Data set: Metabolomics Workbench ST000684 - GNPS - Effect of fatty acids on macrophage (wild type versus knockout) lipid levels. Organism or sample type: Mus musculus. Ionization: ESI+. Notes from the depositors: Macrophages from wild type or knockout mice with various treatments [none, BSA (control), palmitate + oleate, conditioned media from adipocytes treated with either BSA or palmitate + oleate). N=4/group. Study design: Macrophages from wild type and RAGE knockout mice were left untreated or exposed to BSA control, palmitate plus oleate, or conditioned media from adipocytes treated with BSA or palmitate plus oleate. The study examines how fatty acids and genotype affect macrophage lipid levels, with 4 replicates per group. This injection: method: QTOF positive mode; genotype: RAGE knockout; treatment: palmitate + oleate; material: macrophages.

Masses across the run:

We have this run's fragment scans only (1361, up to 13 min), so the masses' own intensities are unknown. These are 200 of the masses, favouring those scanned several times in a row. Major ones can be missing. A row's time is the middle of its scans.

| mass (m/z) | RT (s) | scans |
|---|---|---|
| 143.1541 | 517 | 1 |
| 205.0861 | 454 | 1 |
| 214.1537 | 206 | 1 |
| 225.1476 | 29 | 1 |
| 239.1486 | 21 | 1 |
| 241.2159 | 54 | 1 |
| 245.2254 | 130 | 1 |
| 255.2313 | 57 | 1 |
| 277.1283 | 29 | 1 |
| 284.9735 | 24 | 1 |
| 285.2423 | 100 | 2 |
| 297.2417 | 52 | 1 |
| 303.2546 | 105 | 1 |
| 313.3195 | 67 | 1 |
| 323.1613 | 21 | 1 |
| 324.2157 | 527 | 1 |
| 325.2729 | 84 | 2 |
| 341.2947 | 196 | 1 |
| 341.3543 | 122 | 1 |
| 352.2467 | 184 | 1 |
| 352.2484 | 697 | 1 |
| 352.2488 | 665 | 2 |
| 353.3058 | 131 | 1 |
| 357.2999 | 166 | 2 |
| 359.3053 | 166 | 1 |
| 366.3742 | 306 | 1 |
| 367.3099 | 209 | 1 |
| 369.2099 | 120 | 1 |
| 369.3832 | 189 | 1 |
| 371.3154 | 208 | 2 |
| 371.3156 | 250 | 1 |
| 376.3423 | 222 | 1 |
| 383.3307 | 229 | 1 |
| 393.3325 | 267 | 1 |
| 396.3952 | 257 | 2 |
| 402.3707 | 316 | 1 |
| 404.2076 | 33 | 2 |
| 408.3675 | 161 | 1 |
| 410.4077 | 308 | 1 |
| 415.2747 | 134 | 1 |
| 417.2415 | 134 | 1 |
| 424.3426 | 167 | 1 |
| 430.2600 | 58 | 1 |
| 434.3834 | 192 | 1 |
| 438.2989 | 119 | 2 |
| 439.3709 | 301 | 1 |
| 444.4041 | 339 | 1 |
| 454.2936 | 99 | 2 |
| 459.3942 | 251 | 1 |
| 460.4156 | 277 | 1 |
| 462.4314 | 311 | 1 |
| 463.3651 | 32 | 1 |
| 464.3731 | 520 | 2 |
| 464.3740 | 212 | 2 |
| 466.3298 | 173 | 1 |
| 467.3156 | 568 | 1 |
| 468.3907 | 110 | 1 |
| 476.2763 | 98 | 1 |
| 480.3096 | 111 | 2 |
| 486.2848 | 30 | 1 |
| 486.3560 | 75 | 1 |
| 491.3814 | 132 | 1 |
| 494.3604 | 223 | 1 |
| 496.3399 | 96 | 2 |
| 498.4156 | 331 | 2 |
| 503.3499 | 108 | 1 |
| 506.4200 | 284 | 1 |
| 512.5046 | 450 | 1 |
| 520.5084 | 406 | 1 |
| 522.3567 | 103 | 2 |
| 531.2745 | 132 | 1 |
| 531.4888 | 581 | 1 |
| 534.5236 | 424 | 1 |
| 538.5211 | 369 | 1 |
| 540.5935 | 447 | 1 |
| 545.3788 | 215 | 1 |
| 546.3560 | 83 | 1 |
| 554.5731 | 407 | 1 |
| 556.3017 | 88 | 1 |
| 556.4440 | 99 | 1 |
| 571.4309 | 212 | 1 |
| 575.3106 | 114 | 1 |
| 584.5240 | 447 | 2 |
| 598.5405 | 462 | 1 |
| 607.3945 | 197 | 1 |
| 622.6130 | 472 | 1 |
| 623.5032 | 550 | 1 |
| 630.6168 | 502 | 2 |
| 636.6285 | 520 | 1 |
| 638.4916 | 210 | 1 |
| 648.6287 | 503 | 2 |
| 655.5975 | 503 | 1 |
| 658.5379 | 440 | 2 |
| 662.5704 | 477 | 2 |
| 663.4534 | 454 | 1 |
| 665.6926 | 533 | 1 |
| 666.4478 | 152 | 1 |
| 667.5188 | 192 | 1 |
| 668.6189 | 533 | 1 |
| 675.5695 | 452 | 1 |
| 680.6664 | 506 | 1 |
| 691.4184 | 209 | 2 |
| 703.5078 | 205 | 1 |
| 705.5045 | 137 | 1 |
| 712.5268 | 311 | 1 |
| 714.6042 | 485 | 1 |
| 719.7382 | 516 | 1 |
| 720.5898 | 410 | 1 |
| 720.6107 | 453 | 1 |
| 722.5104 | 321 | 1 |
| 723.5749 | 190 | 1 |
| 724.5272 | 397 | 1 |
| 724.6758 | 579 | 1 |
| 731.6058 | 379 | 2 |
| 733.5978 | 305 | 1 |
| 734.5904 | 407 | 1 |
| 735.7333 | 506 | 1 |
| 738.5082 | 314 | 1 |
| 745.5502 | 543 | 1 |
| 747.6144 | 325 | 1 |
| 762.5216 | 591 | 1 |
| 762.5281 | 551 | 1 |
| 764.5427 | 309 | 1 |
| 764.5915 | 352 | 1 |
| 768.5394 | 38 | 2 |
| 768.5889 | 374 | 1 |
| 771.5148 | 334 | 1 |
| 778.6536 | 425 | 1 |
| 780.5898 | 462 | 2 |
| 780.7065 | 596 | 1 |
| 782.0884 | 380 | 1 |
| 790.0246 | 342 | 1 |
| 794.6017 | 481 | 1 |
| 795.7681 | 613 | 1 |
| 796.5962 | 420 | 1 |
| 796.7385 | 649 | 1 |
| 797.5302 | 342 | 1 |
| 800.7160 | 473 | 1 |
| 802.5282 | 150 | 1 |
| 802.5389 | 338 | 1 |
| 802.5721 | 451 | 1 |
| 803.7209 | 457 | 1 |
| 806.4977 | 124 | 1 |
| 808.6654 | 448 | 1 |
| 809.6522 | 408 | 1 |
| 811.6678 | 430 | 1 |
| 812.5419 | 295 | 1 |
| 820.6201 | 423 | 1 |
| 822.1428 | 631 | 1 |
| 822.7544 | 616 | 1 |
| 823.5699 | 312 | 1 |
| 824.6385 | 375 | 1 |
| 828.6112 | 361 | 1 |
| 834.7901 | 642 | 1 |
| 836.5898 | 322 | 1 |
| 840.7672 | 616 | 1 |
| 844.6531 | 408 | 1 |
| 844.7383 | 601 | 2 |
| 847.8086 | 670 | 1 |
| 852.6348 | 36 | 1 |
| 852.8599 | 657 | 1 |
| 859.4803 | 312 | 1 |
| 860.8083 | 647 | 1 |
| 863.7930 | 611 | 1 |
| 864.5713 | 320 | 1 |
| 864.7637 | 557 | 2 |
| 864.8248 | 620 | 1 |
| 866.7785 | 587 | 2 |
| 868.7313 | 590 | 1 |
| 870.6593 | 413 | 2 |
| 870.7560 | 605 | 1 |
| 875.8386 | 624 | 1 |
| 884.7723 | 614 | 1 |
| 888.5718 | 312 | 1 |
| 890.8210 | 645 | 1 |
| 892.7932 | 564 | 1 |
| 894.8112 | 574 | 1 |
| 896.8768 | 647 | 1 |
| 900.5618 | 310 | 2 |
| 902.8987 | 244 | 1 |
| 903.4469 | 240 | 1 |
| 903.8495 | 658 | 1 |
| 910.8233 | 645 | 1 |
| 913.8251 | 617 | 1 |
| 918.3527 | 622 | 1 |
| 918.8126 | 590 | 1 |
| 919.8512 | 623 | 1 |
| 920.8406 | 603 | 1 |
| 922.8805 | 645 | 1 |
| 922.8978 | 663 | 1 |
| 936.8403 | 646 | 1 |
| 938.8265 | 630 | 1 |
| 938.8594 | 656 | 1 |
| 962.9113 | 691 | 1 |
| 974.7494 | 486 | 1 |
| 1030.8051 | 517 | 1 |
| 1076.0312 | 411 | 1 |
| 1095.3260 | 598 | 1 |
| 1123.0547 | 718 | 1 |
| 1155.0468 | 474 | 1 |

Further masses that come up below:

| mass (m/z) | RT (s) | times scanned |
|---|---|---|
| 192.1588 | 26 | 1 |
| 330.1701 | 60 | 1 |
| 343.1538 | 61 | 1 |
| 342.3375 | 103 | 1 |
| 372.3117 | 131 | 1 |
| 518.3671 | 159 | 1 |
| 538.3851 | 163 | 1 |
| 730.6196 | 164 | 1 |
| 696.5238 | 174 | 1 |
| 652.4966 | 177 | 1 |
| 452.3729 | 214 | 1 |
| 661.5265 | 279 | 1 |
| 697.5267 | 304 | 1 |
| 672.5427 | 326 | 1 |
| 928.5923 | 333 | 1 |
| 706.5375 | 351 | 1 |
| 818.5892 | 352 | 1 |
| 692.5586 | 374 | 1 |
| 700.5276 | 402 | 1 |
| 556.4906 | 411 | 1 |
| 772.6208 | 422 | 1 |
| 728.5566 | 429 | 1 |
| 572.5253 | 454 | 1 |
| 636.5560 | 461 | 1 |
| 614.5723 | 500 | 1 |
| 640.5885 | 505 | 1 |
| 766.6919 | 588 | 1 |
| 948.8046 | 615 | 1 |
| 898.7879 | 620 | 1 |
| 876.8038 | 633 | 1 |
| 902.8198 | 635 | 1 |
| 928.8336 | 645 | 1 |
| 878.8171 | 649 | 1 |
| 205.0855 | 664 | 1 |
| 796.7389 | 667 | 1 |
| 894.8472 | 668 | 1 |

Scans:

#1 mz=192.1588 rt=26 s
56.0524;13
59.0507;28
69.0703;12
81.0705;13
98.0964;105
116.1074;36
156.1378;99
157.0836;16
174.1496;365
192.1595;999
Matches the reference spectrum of Triisopropanolamine. Formula C9H21NO3, ion [M+H]+, structure CC(O)CN(CC(C)O)CC(C)O.
Peaks:
  81.0705: C6H9+
  98.0964: C6H12N+
  116.1074: C6H14NO+ loss of C3H8O2
  156.1378: C9H18NO+ loss of 2 H2O
  174.1496: C9H20NO2+ loss of H2O
  192.1595: precursor

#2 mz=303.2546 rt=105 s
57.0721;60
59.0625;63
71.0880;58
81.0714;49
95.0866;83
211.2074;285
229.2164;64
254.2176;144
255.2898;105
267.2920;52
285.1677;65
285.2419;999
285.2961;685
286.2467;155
Tentatively the lipid MG 14:0 (C17H34O4, [M+H]+).

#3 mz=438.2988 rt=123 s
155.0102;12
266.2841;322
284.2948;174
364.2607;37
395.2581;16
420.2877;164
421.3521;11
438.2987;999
C21H44NO6P, seen as [M+H]+: LPE O-16:1. Class: ether lysophosphatidylethanolamine.
Peaks:
  155.0102: C3H8O5P+
  266.2841: C18H36N+ loss of C3H9O6P
  284.2948: C18H38NO+ loss of C3H7O5P
  364.2607: C18H39NO4P+ loss of C3H6O2
  420.2877: C21H43NO5P+ loss of H2O
  438.2987: precursor

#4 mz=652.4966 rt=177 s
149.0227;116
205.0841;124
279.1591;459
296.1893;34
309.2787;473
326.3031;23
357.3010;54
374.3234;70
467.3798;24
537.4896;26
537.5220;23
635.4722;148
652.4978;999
Tentatively CCCCCCCCC=CCCCCCCCC(=O)OCCOCCOCCOCCOCCOCCOCCOCCO or a related isomer (C34H66O10, [M+NH4]+). Estimated probability 0.66.
Peaks:
  149.0227: C8H5O3+
  279.1591: C16H23O4+
  309.2787: C20H37O2+
  326.3031: C20H40NO2+
  357.3010: C21H41O4+
  635.4722: C34H67O10+ loss of NH3
  652.4978: precursor

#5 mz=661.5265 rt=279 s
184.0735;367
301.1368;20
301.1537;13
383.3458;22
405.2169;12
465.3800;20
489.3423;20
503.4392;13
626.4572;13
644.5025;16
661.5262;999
Fragments are those of a sphingomyelin. Mass fits SM 31:1;O2, C36H73N2O6P, as [M+H]+.
Peaks:
  184.0735: C5H15NO4P+
  465.3800: C24H54N2O4P+ loss of C12H20O2
  489.3423: C25H50N2O5P+ loss of C11H24O
  644.5025: C36H71NO6P+ loss of NH3
  661.5262: precursor

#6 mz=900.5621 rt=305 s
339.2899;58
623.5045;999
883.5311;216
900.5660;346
PI 38:6, C47H79O13P, [M+NH4]+; phosphatidylinositol by its class-specific fragments.
Peaks:
  339.2899: C21H39O3+
  883.5311: C47H80O13P+ loss of NH3
  900.5660: precursor

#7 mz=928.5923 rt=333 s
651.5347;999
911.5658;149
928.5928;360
Tentatively the lipid PI 40:6 (C49H83O13P, [M+NH4]+). Estimated probability 0.58.
Peaks:
  911.5658: C49H84O13P+ loss of NH3
  928.5928: precursor

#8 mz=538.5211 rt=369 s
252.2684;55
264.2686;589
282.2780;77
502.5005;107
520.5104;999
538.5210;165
Level 3: Cer 18:1;O2/16:0 | C34H67NO3 | [M+H]+. Double-bond positions are not determined.
Peaks:
  252.2684: C17H34N+
  264.2686: C18H34N+
  282.2780: C18H36NO+
  502.5005: C34H64NO+ loss of 2 H2O
  520.5104: C34H66NO2+ loss of H2O
  538.5210: precursor

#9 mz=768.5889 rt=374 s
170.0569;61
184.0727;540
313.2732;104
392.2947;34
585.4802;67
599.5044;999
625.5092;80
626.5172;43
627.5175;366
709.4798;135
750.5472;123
[M+H]+ of PC O-36:4, C44H82NO7P (rule-based lipid annotation).
Peaks:
  170.0569: C4H13NO4P+
  184.0727: C5H15NO4P+
  313.2732: C19H37O3+
  599.5044: C39H67O4+

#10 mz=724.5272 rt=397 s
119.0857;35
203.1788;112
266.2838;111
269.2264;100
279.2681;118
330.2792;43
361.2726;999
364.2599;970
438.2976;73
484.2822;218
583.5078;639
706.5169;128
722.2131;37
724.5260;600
Tentatively the lipid PE O-36:5 (C41H74NO7P, [M+H]+). Estimated probability 0.59.
Peaks:
  203.1788: C15H23+
  266.2838: C18H36N+
  269.2264: C20H29+
  279.2681: C19H35O+
  330.2792: C22H36NO+
  361.2726: C23H37O3+
  364.2599: C18H39NO4P+
  438.2976: C21H45NO6P+
  484.2822: C25H43NO6P+
  583.5078: C39H67O3+ loss of C2H8NO4P
  706.5169: C41H73NO6P+ loss of H2O
  724.5260: precursor

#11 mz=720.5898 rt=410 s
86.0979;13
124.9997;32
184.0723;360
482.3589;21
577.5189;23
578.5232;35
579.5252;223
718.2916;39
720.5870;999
Lipid: PC O-32:0 (C40H82NO7P, [M+H]+).
Peaks:
  124.9997: C2H6O4P+
  184.0723: C5H15NO4P+
  482.3589: C24H53NO6P+
  577.5189: C37H69O4+
  578.5232: C33H73NO4P+ loss of C7H10O3
  720.5870: precursor

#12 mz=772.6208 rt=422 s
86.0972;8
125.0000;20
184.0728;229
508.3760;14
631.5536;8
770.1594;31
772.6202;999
[M+H]+ of PC O-36:2, C44H86NO7P (rule-based lipid annotation).
Peaks:
  125.0000: C2H6O4P+
  184.0728: C5H15NO4P+
  508.3760: C26H55NO6P+
  772.6202: precursor

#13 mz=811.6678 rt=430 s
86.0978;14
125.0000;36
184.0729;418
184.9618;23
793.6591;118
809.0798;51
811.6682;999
Fragments are those of a sphingomyelin. Mass fits SM 42:3;O2, C47H91N2O6P, as [M+H]+.
Peaks:
  125.0000: C2H6O4P+
  184.0729: C5H15NO4P+
  793.6591: C47H90N2O5P+ loss of H2O
  811.6682: precursor

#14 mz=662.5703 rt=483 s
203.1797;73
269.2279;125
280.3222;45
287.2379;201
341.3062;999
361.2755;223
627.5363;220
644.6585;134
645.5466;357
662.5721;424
DG 18:0_20:4, C41H72O5, [M+NH4]+; diacylglycerol by its class-specific fragments.
Peaks:
  203.1797: C15H23+
  269.2279: C20H29+
  287.2379: C20H31O+
  341.3062: C21H41O3+
  361.2755: C23H37O3+
  627.5363: C41H71O4+ loss of H2O + NH3
  645.5466: C41H73O5+ loss of NH3
  662.5721: precursor

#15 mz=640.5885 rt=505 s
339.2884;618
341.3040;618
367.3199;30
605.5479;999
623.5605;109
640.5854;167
The fragments point to diacylglycerol: DG 18:0_18:1, C39H74O5, [M+NH4]+.
Peaks:
  339.2884: C21H39O3+
  341.3040: C21H41O3+
  605.5479: C39H73O4+ loss of H2O + NH3
  623.5605: C39H75O5+ loss of NH3
  640.5854: precursor

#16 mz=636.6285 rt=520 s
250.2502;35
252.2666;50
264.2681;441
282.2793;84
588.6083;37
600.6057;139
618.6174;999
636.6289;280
The fragments point to ceramide: Cer 18:1;O2/23:0, C41H81NO3, [M+H]+.
Peaks:
  264.2681: C18H34N+
  282.2793: C18H36NO+
  600.6057: C41H78NO+ loss of 2 H2O
  618.6174: C41H80NO2+ loss of H2O
  636.6289: precursor

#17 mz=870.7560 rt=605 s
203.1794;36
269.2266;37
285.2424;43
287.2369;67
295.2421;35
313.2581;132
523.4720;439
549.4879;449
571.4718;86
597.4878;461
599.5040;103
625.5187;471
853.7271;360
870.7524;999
triacylglycerol; TG 52:5; C55H96O6; [M+NH4]+.
Peaks:
  203.1794: C15H23+
  269.2266: C20H29+
  285.2424: C17H33O3+
  287.2369: C20H31O+
  295.2421: C22H31+
  523.4720: C33H63O4+
  549.4879: C35H65O4+
  571.4718: C37H63O4+
  597.4878: C39H65O4+
  599.5040: C39H67O4+
  625.5187: C41H69O4+
  853.7271: C55H97O6+ loss of NH3
  870.7524: precursor

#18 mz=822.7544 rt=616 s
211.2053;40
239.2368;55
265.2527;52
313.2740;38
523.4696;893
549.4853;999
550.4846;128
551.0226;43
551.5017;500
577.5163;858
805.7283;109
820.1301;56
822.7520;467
triacylglycerol; TG 48:1; C51H96O6; [M+NH4]+.
Peaks:
  239.2368: C16H31O+
  265.2527: C18H33O+
  523.4696: C33H63O4+
  549.4853: C35H65O4+
  550.4846: C34H64NO4+
  551.5017: C35H67O4+
  577.5163: C37H69O4+
  805.7283: C51H97O6+ loss of NH3
  822.7520: precursor

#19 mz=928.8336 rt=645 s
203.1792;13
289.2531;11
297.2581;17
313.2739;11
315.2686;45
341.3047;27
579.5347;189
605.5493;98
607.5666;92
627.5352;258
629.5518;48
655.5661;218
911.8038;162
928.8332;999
Level 3: TG 56:4 | C59H106O6 | [M+NH4]+.
Peaks:
  203.1792: C15H23+
  289.2531: C20H33O+
  297.2581: C22H33+
  313.2739: C19H37O3+
  315.2686: C22H35O+
  341.3047: C21H41O3+
  579.5347: C37H71O4+
  605.5493: C39H73O4+
  607.5666: C39H75O4+
  627.5352: C41H71O4+
  629.5518: C41H73O4+
  655.5661: C43H75O4+
  911.8038: C59H107O6+ loss of NH3
  928.8332: precursor

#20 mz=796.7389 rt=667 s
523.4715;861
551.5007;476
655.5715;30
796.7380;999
Lipid: TG 46:0 (C49H94O6, [M+NH4]+). Only the total of carbons and double bonds is known.
Peaks:
  523.4715: C33H63O4+
  551.5007: C35H67O4+
  796.7380: precursor

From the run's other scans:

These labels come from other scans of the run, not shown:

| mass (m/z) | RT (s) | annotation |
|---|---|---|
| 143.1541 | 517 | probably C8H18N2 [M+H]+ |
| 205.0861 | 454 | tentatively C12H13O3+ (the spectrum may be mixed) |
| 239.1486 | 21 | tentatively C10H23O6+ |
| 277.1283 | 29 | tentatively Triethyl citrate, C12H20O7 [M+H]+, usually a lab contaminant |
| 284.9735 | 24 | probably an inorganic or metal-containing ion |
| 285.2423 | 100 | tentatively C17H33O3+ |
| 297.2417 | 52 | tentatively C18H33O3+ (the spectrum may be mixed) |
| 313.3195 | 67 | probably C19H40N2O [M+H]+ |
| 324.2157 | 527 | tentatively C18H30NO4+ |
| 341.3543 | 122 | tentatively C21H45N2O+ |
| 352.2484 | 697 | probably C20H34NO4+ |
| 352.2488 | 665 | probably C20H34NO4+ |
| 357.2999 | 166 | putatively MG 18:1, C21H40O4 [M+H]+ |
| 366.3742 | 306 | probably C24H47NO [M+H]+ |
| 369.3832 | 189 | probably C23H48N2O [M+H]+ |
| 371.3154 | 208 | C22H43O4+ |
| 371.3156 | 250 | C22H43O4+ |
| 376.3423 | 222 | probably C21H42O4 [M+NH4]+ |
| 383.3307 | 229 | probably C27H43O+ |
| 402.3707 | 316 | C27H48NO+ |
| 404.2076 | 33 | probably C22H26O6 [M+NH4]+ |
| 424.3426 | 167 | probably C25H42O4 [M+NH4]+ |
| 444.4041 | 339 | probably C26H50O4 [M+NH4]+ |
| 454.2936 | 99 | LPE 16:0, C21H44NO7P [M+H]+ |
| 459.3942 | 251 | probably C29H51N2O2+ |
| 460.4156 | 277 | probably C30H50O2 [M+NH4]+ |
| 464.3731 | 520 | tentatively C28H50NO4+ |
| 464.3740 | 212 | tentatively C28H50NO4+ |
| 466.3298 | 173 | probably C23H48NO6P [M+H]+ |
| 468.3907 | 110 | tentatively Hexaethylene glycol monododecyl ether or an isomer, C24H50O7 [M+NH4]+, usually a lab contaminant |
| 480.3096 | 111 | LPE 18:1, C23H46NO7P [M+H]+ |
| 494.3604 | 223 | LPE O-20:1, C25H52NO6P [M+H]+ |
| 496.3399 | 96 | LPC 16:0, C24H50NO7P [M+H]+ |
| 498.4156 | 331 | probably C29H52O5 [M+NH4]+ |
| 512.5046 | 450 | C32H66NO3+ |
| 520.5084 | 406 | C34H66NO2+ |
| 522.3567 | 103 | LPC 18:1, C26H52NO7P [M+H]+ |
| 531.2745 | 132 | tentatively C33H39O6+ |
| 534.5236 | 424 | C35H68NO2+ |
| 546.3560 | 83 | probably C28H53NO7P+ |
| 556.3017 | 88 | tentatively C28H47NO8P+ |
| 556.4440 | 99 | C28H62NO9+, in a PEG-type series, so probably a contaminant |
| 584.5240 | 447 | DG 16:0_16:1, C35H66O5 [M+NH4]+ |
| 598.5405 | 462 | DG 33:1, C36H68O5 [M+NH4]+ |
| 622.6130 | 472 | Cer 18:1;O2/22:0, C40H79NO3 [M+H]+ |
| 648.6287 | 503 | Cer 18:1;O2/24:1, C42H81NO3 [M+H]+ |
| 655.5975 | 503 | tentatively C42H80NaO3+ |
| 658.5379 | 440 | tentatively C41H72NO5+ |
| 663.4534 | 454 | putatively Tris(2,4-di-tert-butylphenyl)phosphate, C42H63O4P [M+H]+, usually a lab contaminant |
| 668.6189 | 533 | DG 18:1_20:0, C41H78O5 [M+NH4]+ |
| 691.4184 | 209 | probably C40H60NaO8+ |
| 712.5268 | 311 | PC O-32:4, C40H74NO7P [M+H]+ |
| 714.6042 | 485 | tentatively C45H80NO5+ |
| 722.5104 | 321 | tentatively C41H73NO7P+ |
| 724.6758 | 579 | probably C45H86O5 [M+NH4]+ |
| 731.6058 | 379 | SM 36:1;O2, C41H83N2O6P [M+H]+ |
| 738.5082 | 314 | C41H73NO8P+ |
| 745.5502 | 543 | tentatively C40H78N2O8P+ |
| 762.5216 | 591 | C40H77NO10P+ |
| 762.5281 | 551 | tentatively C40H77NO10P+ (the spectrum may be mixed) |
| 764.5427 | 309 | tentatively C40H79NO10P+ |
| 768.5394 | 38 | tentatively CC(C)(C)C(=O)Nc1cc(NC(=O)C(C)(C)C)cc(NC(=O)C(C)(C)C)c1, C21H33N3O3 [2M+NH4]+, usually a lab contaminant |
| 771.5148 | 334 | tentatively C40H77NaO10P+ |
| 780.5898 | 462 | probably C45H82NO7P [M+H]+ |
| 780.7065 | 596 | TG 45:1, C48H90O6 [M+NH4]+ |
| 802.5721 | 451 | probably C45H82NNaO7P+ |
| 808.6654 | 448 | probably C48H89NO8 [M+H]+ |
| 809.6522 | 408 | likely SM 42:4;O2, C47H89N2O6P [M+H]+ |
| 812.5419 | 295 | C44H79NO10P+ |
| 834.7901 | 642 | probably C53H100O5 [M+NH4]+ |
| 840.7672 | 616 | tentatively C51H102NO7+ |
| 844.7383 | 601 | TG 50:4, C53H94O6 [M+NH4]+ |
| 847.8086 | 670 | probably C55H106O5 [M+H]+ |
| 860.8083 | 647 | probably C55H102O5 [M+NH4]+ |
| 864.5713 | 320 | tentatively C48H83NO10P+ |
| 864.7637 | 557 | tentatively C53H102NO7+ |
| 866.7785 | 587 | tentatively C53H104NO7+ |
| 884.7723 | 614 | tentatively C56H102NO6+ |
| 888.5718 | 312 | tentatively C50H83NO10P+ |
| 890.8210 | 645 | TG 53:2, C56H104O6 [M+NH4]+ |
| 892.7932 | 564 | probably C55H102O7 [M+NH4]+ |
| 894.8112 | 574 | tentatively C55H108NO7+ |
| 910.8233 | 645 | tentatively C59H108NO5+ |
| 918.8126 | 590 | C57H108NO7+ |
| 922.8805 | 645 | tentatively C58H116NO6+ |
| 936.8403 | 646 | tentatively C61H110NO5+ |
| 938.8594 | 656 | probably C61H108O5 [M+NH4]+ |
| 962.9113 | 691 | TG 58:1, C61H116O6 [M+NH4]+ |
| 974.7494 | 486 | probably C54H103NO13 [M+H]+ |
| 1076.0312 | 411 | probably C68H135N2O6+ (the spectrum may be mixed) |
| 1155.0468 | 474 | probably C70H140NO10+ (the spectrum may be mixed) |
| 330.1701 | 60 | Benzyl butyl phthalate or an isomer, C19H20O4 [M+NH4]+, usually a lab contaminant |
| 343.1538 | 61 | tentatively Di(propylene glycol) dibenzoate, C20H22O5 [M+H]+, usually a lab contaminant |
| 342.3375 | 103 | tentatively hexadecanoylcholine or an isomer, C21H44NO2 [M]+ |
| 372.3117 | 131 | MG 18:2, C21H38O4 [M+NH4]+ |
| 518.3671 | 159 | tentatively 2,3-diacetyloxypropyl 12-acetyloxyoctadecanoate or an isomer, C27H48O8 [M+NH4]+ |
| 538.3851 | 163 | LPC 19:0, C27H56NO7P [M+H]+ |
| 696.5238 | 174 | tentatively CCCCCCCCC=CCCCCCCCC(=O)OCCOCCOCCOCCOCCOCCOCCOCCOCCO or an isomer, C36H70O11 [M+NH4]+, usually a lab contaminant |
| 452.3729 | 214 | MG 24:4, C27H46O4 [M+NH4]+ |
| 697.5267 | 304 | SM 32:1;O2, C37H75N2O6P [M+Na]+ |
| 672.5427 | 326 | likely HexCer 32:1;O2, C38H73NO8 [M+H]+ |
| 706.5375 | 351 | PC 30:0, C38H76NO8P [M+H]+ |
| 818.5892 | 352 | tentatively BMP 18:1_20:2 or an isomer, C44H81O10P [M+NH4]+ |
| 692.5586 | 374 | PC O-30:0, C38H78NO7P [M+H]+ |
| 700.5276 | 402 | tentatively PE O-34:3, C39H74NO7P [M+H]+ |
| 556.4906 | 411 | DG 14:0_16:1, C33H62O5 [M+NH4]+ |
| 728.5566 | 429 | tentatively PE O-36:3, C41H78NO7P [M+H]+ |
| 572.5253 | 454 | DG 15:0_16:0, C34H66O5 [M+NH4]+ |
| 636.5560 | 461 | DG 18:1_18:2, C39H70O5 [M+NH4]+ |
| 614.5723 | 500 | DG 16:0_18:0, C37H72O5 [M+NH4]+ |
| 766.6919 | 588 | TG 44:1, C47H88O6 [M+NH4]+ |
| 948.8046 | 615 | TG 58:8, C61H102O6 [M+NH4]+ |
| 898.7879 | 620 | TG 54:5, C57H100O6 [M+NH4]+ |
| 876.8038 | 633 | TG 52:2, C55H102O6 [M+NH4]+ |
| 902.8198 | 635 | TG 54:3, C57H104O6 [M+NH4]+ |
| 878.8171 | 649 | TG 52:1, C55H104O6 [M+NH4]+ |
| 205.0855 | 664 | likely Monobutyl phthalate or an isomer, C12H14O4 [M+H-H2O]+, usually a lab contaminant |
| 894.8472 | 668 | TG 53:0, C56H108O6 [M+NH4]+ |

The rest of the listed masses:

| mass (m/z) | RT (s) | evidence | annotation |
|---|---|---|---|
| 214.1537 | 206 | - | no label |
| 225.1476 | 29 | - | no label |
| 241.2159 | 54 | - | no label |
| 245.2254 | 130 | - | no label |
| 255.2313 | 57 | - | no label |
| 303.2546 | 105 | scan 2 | tentatively MG 14:0, C17H34O4 [M+H]+ |
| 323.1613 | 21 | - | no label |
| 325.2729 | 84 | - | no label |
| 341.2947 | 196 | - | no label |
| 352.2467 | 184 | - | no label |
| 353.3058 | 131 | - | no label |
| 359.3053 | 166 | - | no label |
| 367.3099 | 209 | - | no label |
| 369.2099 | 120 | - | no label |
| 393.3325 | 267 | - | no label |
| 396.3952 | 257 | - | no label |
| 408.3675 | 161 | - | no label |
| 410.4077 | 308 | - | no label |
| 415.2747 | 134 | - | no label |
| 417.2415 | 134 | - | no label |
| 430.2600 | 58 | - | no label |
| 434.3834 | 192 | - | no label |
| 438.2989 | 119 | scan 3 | putatively LPE O-16:1, C21H44NO6P [M+H]+ |
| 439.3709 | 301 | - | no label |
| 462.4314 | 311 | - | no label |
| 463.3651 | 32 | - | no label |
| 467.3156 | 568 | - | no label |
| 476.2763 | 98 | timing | probably [M+Na]+ of the molecule that gives 454.2936 (LPE 16:0) |
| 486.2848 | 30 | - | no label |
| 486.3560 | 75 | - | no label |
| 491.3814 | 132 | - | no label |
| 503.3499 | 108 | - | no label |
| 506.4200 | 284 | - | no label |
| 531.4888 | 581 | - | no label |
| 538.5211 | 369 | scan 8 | Cer 18:1;O2/16:0, C34H67NO3 [M+H]+ |
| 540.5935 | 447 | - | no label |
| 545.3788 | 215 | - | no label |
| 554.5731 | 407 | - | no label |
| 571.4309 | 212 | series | probably a PEG-type polymer or detergent, one of a series 44.026 Da apart in neutral mass |
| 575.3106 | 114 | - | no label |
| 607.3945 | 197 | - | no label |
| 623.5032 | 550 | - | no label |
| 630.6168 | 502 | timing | probably [M+H-H2O]+ of the molecule that gives 648.6287 (Cer 18:1;O2/24:1) |
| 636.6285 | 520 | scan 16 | Cer 18:1;O2/23:0, C41H81NO3 [M+H]+ |
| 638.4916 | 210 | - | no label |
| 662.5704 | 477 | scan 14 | DG 18:0_20:4, C41H72O5 [M+NH4]+ |
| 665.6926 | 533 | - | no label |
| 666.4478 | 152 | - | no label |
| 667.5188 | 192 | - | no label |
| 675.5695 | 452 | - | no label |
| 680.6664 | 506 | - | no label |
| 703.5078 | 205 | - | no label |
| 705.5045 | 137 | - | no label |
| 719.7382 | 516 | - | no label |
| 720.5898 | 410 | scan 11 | PC O-32:0, C40H82NO7P [M+H]+ |
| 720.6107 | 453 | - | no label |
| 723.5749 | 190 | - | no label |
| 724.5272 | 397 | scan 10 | tentatively PE O-36:5, C41H74NO7P [M+H]+ |
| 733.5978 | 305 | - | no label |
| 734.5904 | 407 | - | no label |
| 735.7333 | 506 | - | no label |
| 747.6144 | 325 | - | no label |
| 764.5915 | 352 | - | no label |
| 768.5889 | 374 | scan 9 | PC O-36:4, C44H82NO7P [M+H]+ |
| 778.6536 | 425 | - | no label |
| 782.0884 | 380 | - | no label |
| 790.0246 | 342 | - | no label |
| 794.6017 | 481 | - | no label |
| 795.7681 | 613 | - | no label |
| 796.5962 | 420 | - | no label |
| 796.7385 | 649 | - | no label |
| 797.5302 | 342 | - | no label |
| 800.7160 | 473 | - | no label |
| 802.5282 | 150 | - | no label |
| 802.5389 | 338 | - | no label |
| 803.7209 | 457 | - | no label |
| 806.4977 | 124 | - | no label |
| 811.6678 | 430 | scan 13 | SM 42:3;O2, C47H91N2O6P [M+H]+ |
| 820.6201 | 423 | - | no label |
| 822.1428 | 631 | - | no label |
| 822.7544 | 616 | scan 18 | TG 48:1, C51H96O6 [M+NH4]+ |
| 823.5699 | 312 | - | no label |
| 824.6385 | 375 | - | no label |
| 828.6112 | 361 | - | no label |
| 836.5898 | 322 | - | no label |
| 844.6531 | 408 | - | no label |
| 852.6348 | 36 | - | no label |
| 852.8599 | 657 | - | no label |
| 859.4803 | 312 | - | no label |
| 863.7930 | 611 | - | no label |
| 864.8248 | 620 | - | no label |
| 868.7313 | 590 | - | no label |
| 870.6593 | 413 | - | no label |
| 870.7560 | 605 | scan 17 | TG 52:5, C55H96O6 [M+NH4]+ |
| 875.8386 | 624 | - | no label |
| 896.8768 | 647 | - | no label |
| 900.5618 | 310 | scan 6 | PI 38:6, C47H79O13P [M+NH4]+ |
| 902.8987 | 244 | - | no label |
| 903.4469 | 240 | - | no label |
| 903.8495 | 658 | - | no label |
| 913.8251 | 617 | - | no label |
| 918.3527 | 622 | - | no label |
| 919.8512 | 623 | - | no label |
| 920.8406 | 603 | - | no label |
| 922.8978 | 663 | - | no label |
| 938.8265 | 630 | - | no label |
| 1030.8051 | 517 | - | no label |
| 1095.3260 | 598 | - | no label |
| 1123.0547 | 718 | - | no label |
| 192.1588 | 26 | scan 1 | putatively Triisopropanolamine, C9H21NO3 [M+H]+, usually a lab contaminant |
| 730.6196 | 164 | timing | probably [2M+NH4]+ of the molecule that gives 357.2999 (putatively MG 18:1) |
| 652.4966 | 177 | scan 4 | tentatively CCCCCCCCC=CCCCCCCCC(=O)OCCOCCOCCOCCOCCOCCOCCOCCO or an isomer, C34H66O10 [M+NH4]+, usually a lab contaminant |
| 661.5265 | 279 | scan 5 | SM 31:1;O2, C36H73N2O6P [M+H]+ |
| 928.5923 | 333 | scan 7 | tentatively PI 40:6, C49H83O13P [M+NH4]+ |
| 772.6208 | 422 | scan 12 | PC O-36:2, C44H86NO7P [M+H]+ |
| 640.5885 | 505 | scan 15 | DG 18:0_18:1, C39H74O5 [M+NH4]+ |
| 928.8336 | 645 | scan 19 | TG 56:4, C59H106O6 [M+NH4]+ |
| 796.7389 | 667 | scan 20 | TG 46:0, C49H94O6 [M+NH4]+ |

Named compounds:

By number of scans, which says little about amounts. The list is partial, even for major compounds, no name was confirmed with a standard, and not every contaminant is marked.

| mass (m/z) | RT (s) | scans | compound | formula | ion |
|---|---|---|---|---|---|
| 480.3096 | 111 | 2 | LPE 18:1 | C23H46NO7P | [M+H]+ |
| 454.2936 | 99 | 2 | LPE 16:0 | C21H44NO7P | [M+H]+ |
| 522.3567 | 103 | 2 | LPC 18:1 | C26H52NO7P | [M+H]+ |
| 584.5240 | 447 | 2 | DG 16:0_16:1 | C35H66O5 | [M+NH4]+ |
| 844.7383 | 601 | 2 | TG 50:4 | C53H94O6 | [M+NH4]+ |
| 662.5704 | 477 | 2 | DG 18:0_20:4 | C41H72O5 | [M+NH4]+ |
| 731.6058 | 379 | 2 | SM 36:1;O2 | C41H83N2O6P | [M+H]+ |
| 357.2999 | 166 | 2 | putatively MG 18:1 | C21H40O4 | [M+H]+ |
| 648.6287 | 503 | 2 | Cer 18:1;O2/24:1 | C42H81NO3 | [M+H]+ |
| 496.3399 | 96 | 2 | LPC 16:0 | C24H50NO7P | [M+H]+ |
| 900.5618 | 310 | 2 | PI 38:6 | C47H79O13P | [M+NH4]+ |
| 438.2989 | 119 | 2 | putatively LPE O-16:1 | C21H44NO6P | [M+H]+ |
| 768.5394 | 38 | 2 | tentatively CC(C)(C)C(=O)Nc1cc(NC(=O)C(C)(C)C)cc(NC(=O)C(C)(C)C)c1, usually a lab contaminant | C21H33N3O3 | [2M+NH4]+ |
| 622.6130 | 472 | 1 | Cer 18:1;O2/22:0 | C40H79NO3 | [M+H]+ |
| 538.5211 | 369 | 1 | Cer 18:1;O2/16:0 | C34H67NO3 | [M+H]+ |
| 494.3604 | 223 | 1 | LPE O-20:1 | C25H52NO6P | [M+H]+ |
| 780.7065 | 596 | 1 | TG 45:1 | C48H90O6 | [M+NH4]+ |
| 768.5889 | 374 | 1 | PC O-36:4 | C44H82NO7P | [M+H]+ |
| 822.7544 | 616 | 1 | TG 48:1 | C51H96O6 | [M+NH4]+ |
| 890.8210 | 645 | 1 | TG 53:2 | C56H104O6 | [M+NH4]+ |
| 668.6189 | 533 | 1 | DG 18:1_20:0 | C41H78O5 | [M+NH4]+ |
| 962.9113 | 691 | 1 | TG 58:1 | C61H116O6 | [M+NH4]+ |
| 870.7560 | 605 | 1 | TG 52:5 | C55H96O6 | [M+NH4]+ |
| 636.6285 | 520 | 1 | Cer 18:1;O2/23:0 | C41H81NO3 | [M+H]+ |
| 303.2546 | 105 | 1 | tentatively MG 14:0 | C17H34O4 | [M+H]+ |
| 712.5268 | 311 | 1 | PC O-32:4 | C40H74NO7P | [M+H]+ |
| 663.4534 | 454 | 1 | putatively Tris(2,4-di-tert-butylphenyl)phosphate, usually a lab contaminant | C42H63O4P | [M+H]+ |
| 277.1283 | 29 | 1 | tentatively Triethyl citrate, usually a lab contaminant | C12H20O7 | [M+H]+ |
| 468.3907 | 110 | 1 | tentatively Hexaethylene glycol monododecyl ether or an isomer, usually a lab contaminant | C24H50O7 | [M+NH4]+ |
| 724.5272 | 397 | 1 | tentatively PE O-36:5 | C41H74NO7P | [M+H]+ |
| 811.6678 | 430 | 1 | SM 42:3;O2 | C47H91N2O6P | [M+H]+ |
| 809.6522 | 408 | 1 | likely SM 42:4;O2 | C47H89N2O6P | [M+H]+ |
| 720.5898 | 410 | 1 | PC O-32:0 | C40H82NO7P | [M+H]+ |
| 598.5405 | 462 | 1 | DG 33:1 | C36H68O5 | [M+NH4]+ |
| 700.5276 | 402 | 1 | tentatively PE O-34:3 | C39H74NO7P | [M+H]+ |
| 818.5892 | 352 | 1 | tentatively BMP 18:1_20:2 or an isomer | C44H81O10P | [M+NH4]+ |
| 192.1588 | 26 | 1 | putatively Triisopropanolamine, usually a lab contaminant | C9H21NO3 | [M+H]+ |
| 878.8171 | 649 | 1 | TG 52:1 | C55H104O6 | [M+NH4]+ |
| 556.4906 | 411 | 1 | DG 14:0_16:1 | C33H62O5 | [M+NH4]+ |
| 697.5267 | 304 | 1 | SM 32:1;O2 | C37H75N2O6P | [M+Na]+ |
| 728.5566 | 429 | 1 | tentatively PE O-36:3 | C41H78NO7P | [M+H]+ |
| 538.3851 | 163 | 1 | LPC 19:0 | C27H56NO7P | [M+H]+ |
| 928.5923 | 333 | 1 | tentatively PI 40:6 | C49H83O13P | [M+NH4]+ |
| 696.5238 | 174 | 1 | tentatively CCCCCCCCC=CCCCCCCCC(=O)OCCOCCOCCOCCOCCOCCOCCOCCOCCO or an isomer, usually a lab contaminant | C36H70O11 | [M+NH4]+ |
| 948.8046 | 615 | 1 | TG 58:8 | C61H102O6 | [M+NH4]+ |
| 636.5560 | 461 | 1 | DG 18:1_18:2 | C39H70O5 | [M+NH4]+ |
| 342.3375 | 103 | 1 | tentatively hexadecanoylcholine or an isomer | C21H44NO2 | [M]+ |
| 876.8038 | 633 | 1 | TG 52:2 | C55H102O6 | [M+NH4]+ |
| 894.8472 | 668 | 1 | TG 53:0 | C56H108O6 | [M+NH4]+ |
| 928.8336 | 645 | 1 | TG 56:4 | C59H106O6 | [M+NH4]+ |
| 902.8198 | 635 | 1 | TG 54:3 | C57H104O6 | [M+NH4]+ |
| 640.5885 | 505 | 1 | DG 18:0_18:1 | C39H74O5 | [M+NH4]+ |
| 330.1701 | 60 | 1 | Benzyl butyl phthalate or an isomer, usually a lab contaminant | C19H20O4 | [M+NH4]+ |
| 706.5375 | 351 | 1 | PC 30:0 | C38H76NO8P | [M+H]+ |
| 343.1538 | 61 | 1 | tentatively Di(propylene glycol) dibenzoate, usually a lab contaminant | C20H22O5 | [M+H]+ |
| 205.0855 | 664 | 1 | likely Monobutyl phthalate or an isomer, usually a lab contaminant | C12H14O4 | [M+H-H2O]+ |
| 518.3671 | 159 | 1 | tentatively 2,3-diacetyloxypropyl 12-acetyloxyoctadecanoate or an isomer | C27H48O8 | [M+NH4]+ |
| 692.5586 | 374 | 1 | PC O-30:0 | C38H78NO7P | [M+H]+ |
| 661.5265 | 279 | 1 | SM 31:1;O2 | C36H73N2O6P | [M+H]+ |
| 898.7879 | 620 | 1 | TG 54:5 | C57H100O6 | [M+NH4]+ |
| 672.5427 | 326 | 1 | likely HexCer 32:1;O2 | C38H73NO8 | [M+H]+ |
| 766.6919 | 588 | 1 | TG 44:1 | C47H88O6 | [M+NH4]+ |
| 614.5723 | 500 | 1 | DG 16:0_18:0 | C37H72O5 | [M+NH4]+ |
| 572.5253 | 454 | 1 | DG 15:0_16:0 | C34H66O5 | [M+NH4]+ |
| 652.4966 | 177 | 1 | tentatively CCCCCCCCC=CCCCCCCCC(=O)OCCOCCOCCOCCOCCOCCOCCOCCO or an isomer, usually a lab contaminant | C34H66O10 | [M+NH4]+ |
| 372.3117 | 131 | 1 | MG 18:2 | C21H38O4 | [M+NH4]+ |
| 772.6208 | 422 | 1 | PC O-36:2 | C44H86NO7P | [M+H]+ |
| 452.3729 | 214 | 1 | MG 24:4 | C27H46O4 | [M+NH4]+ |
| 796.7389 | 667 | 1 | TG 46:0 | C49H94O6 | [M+NH4]+ |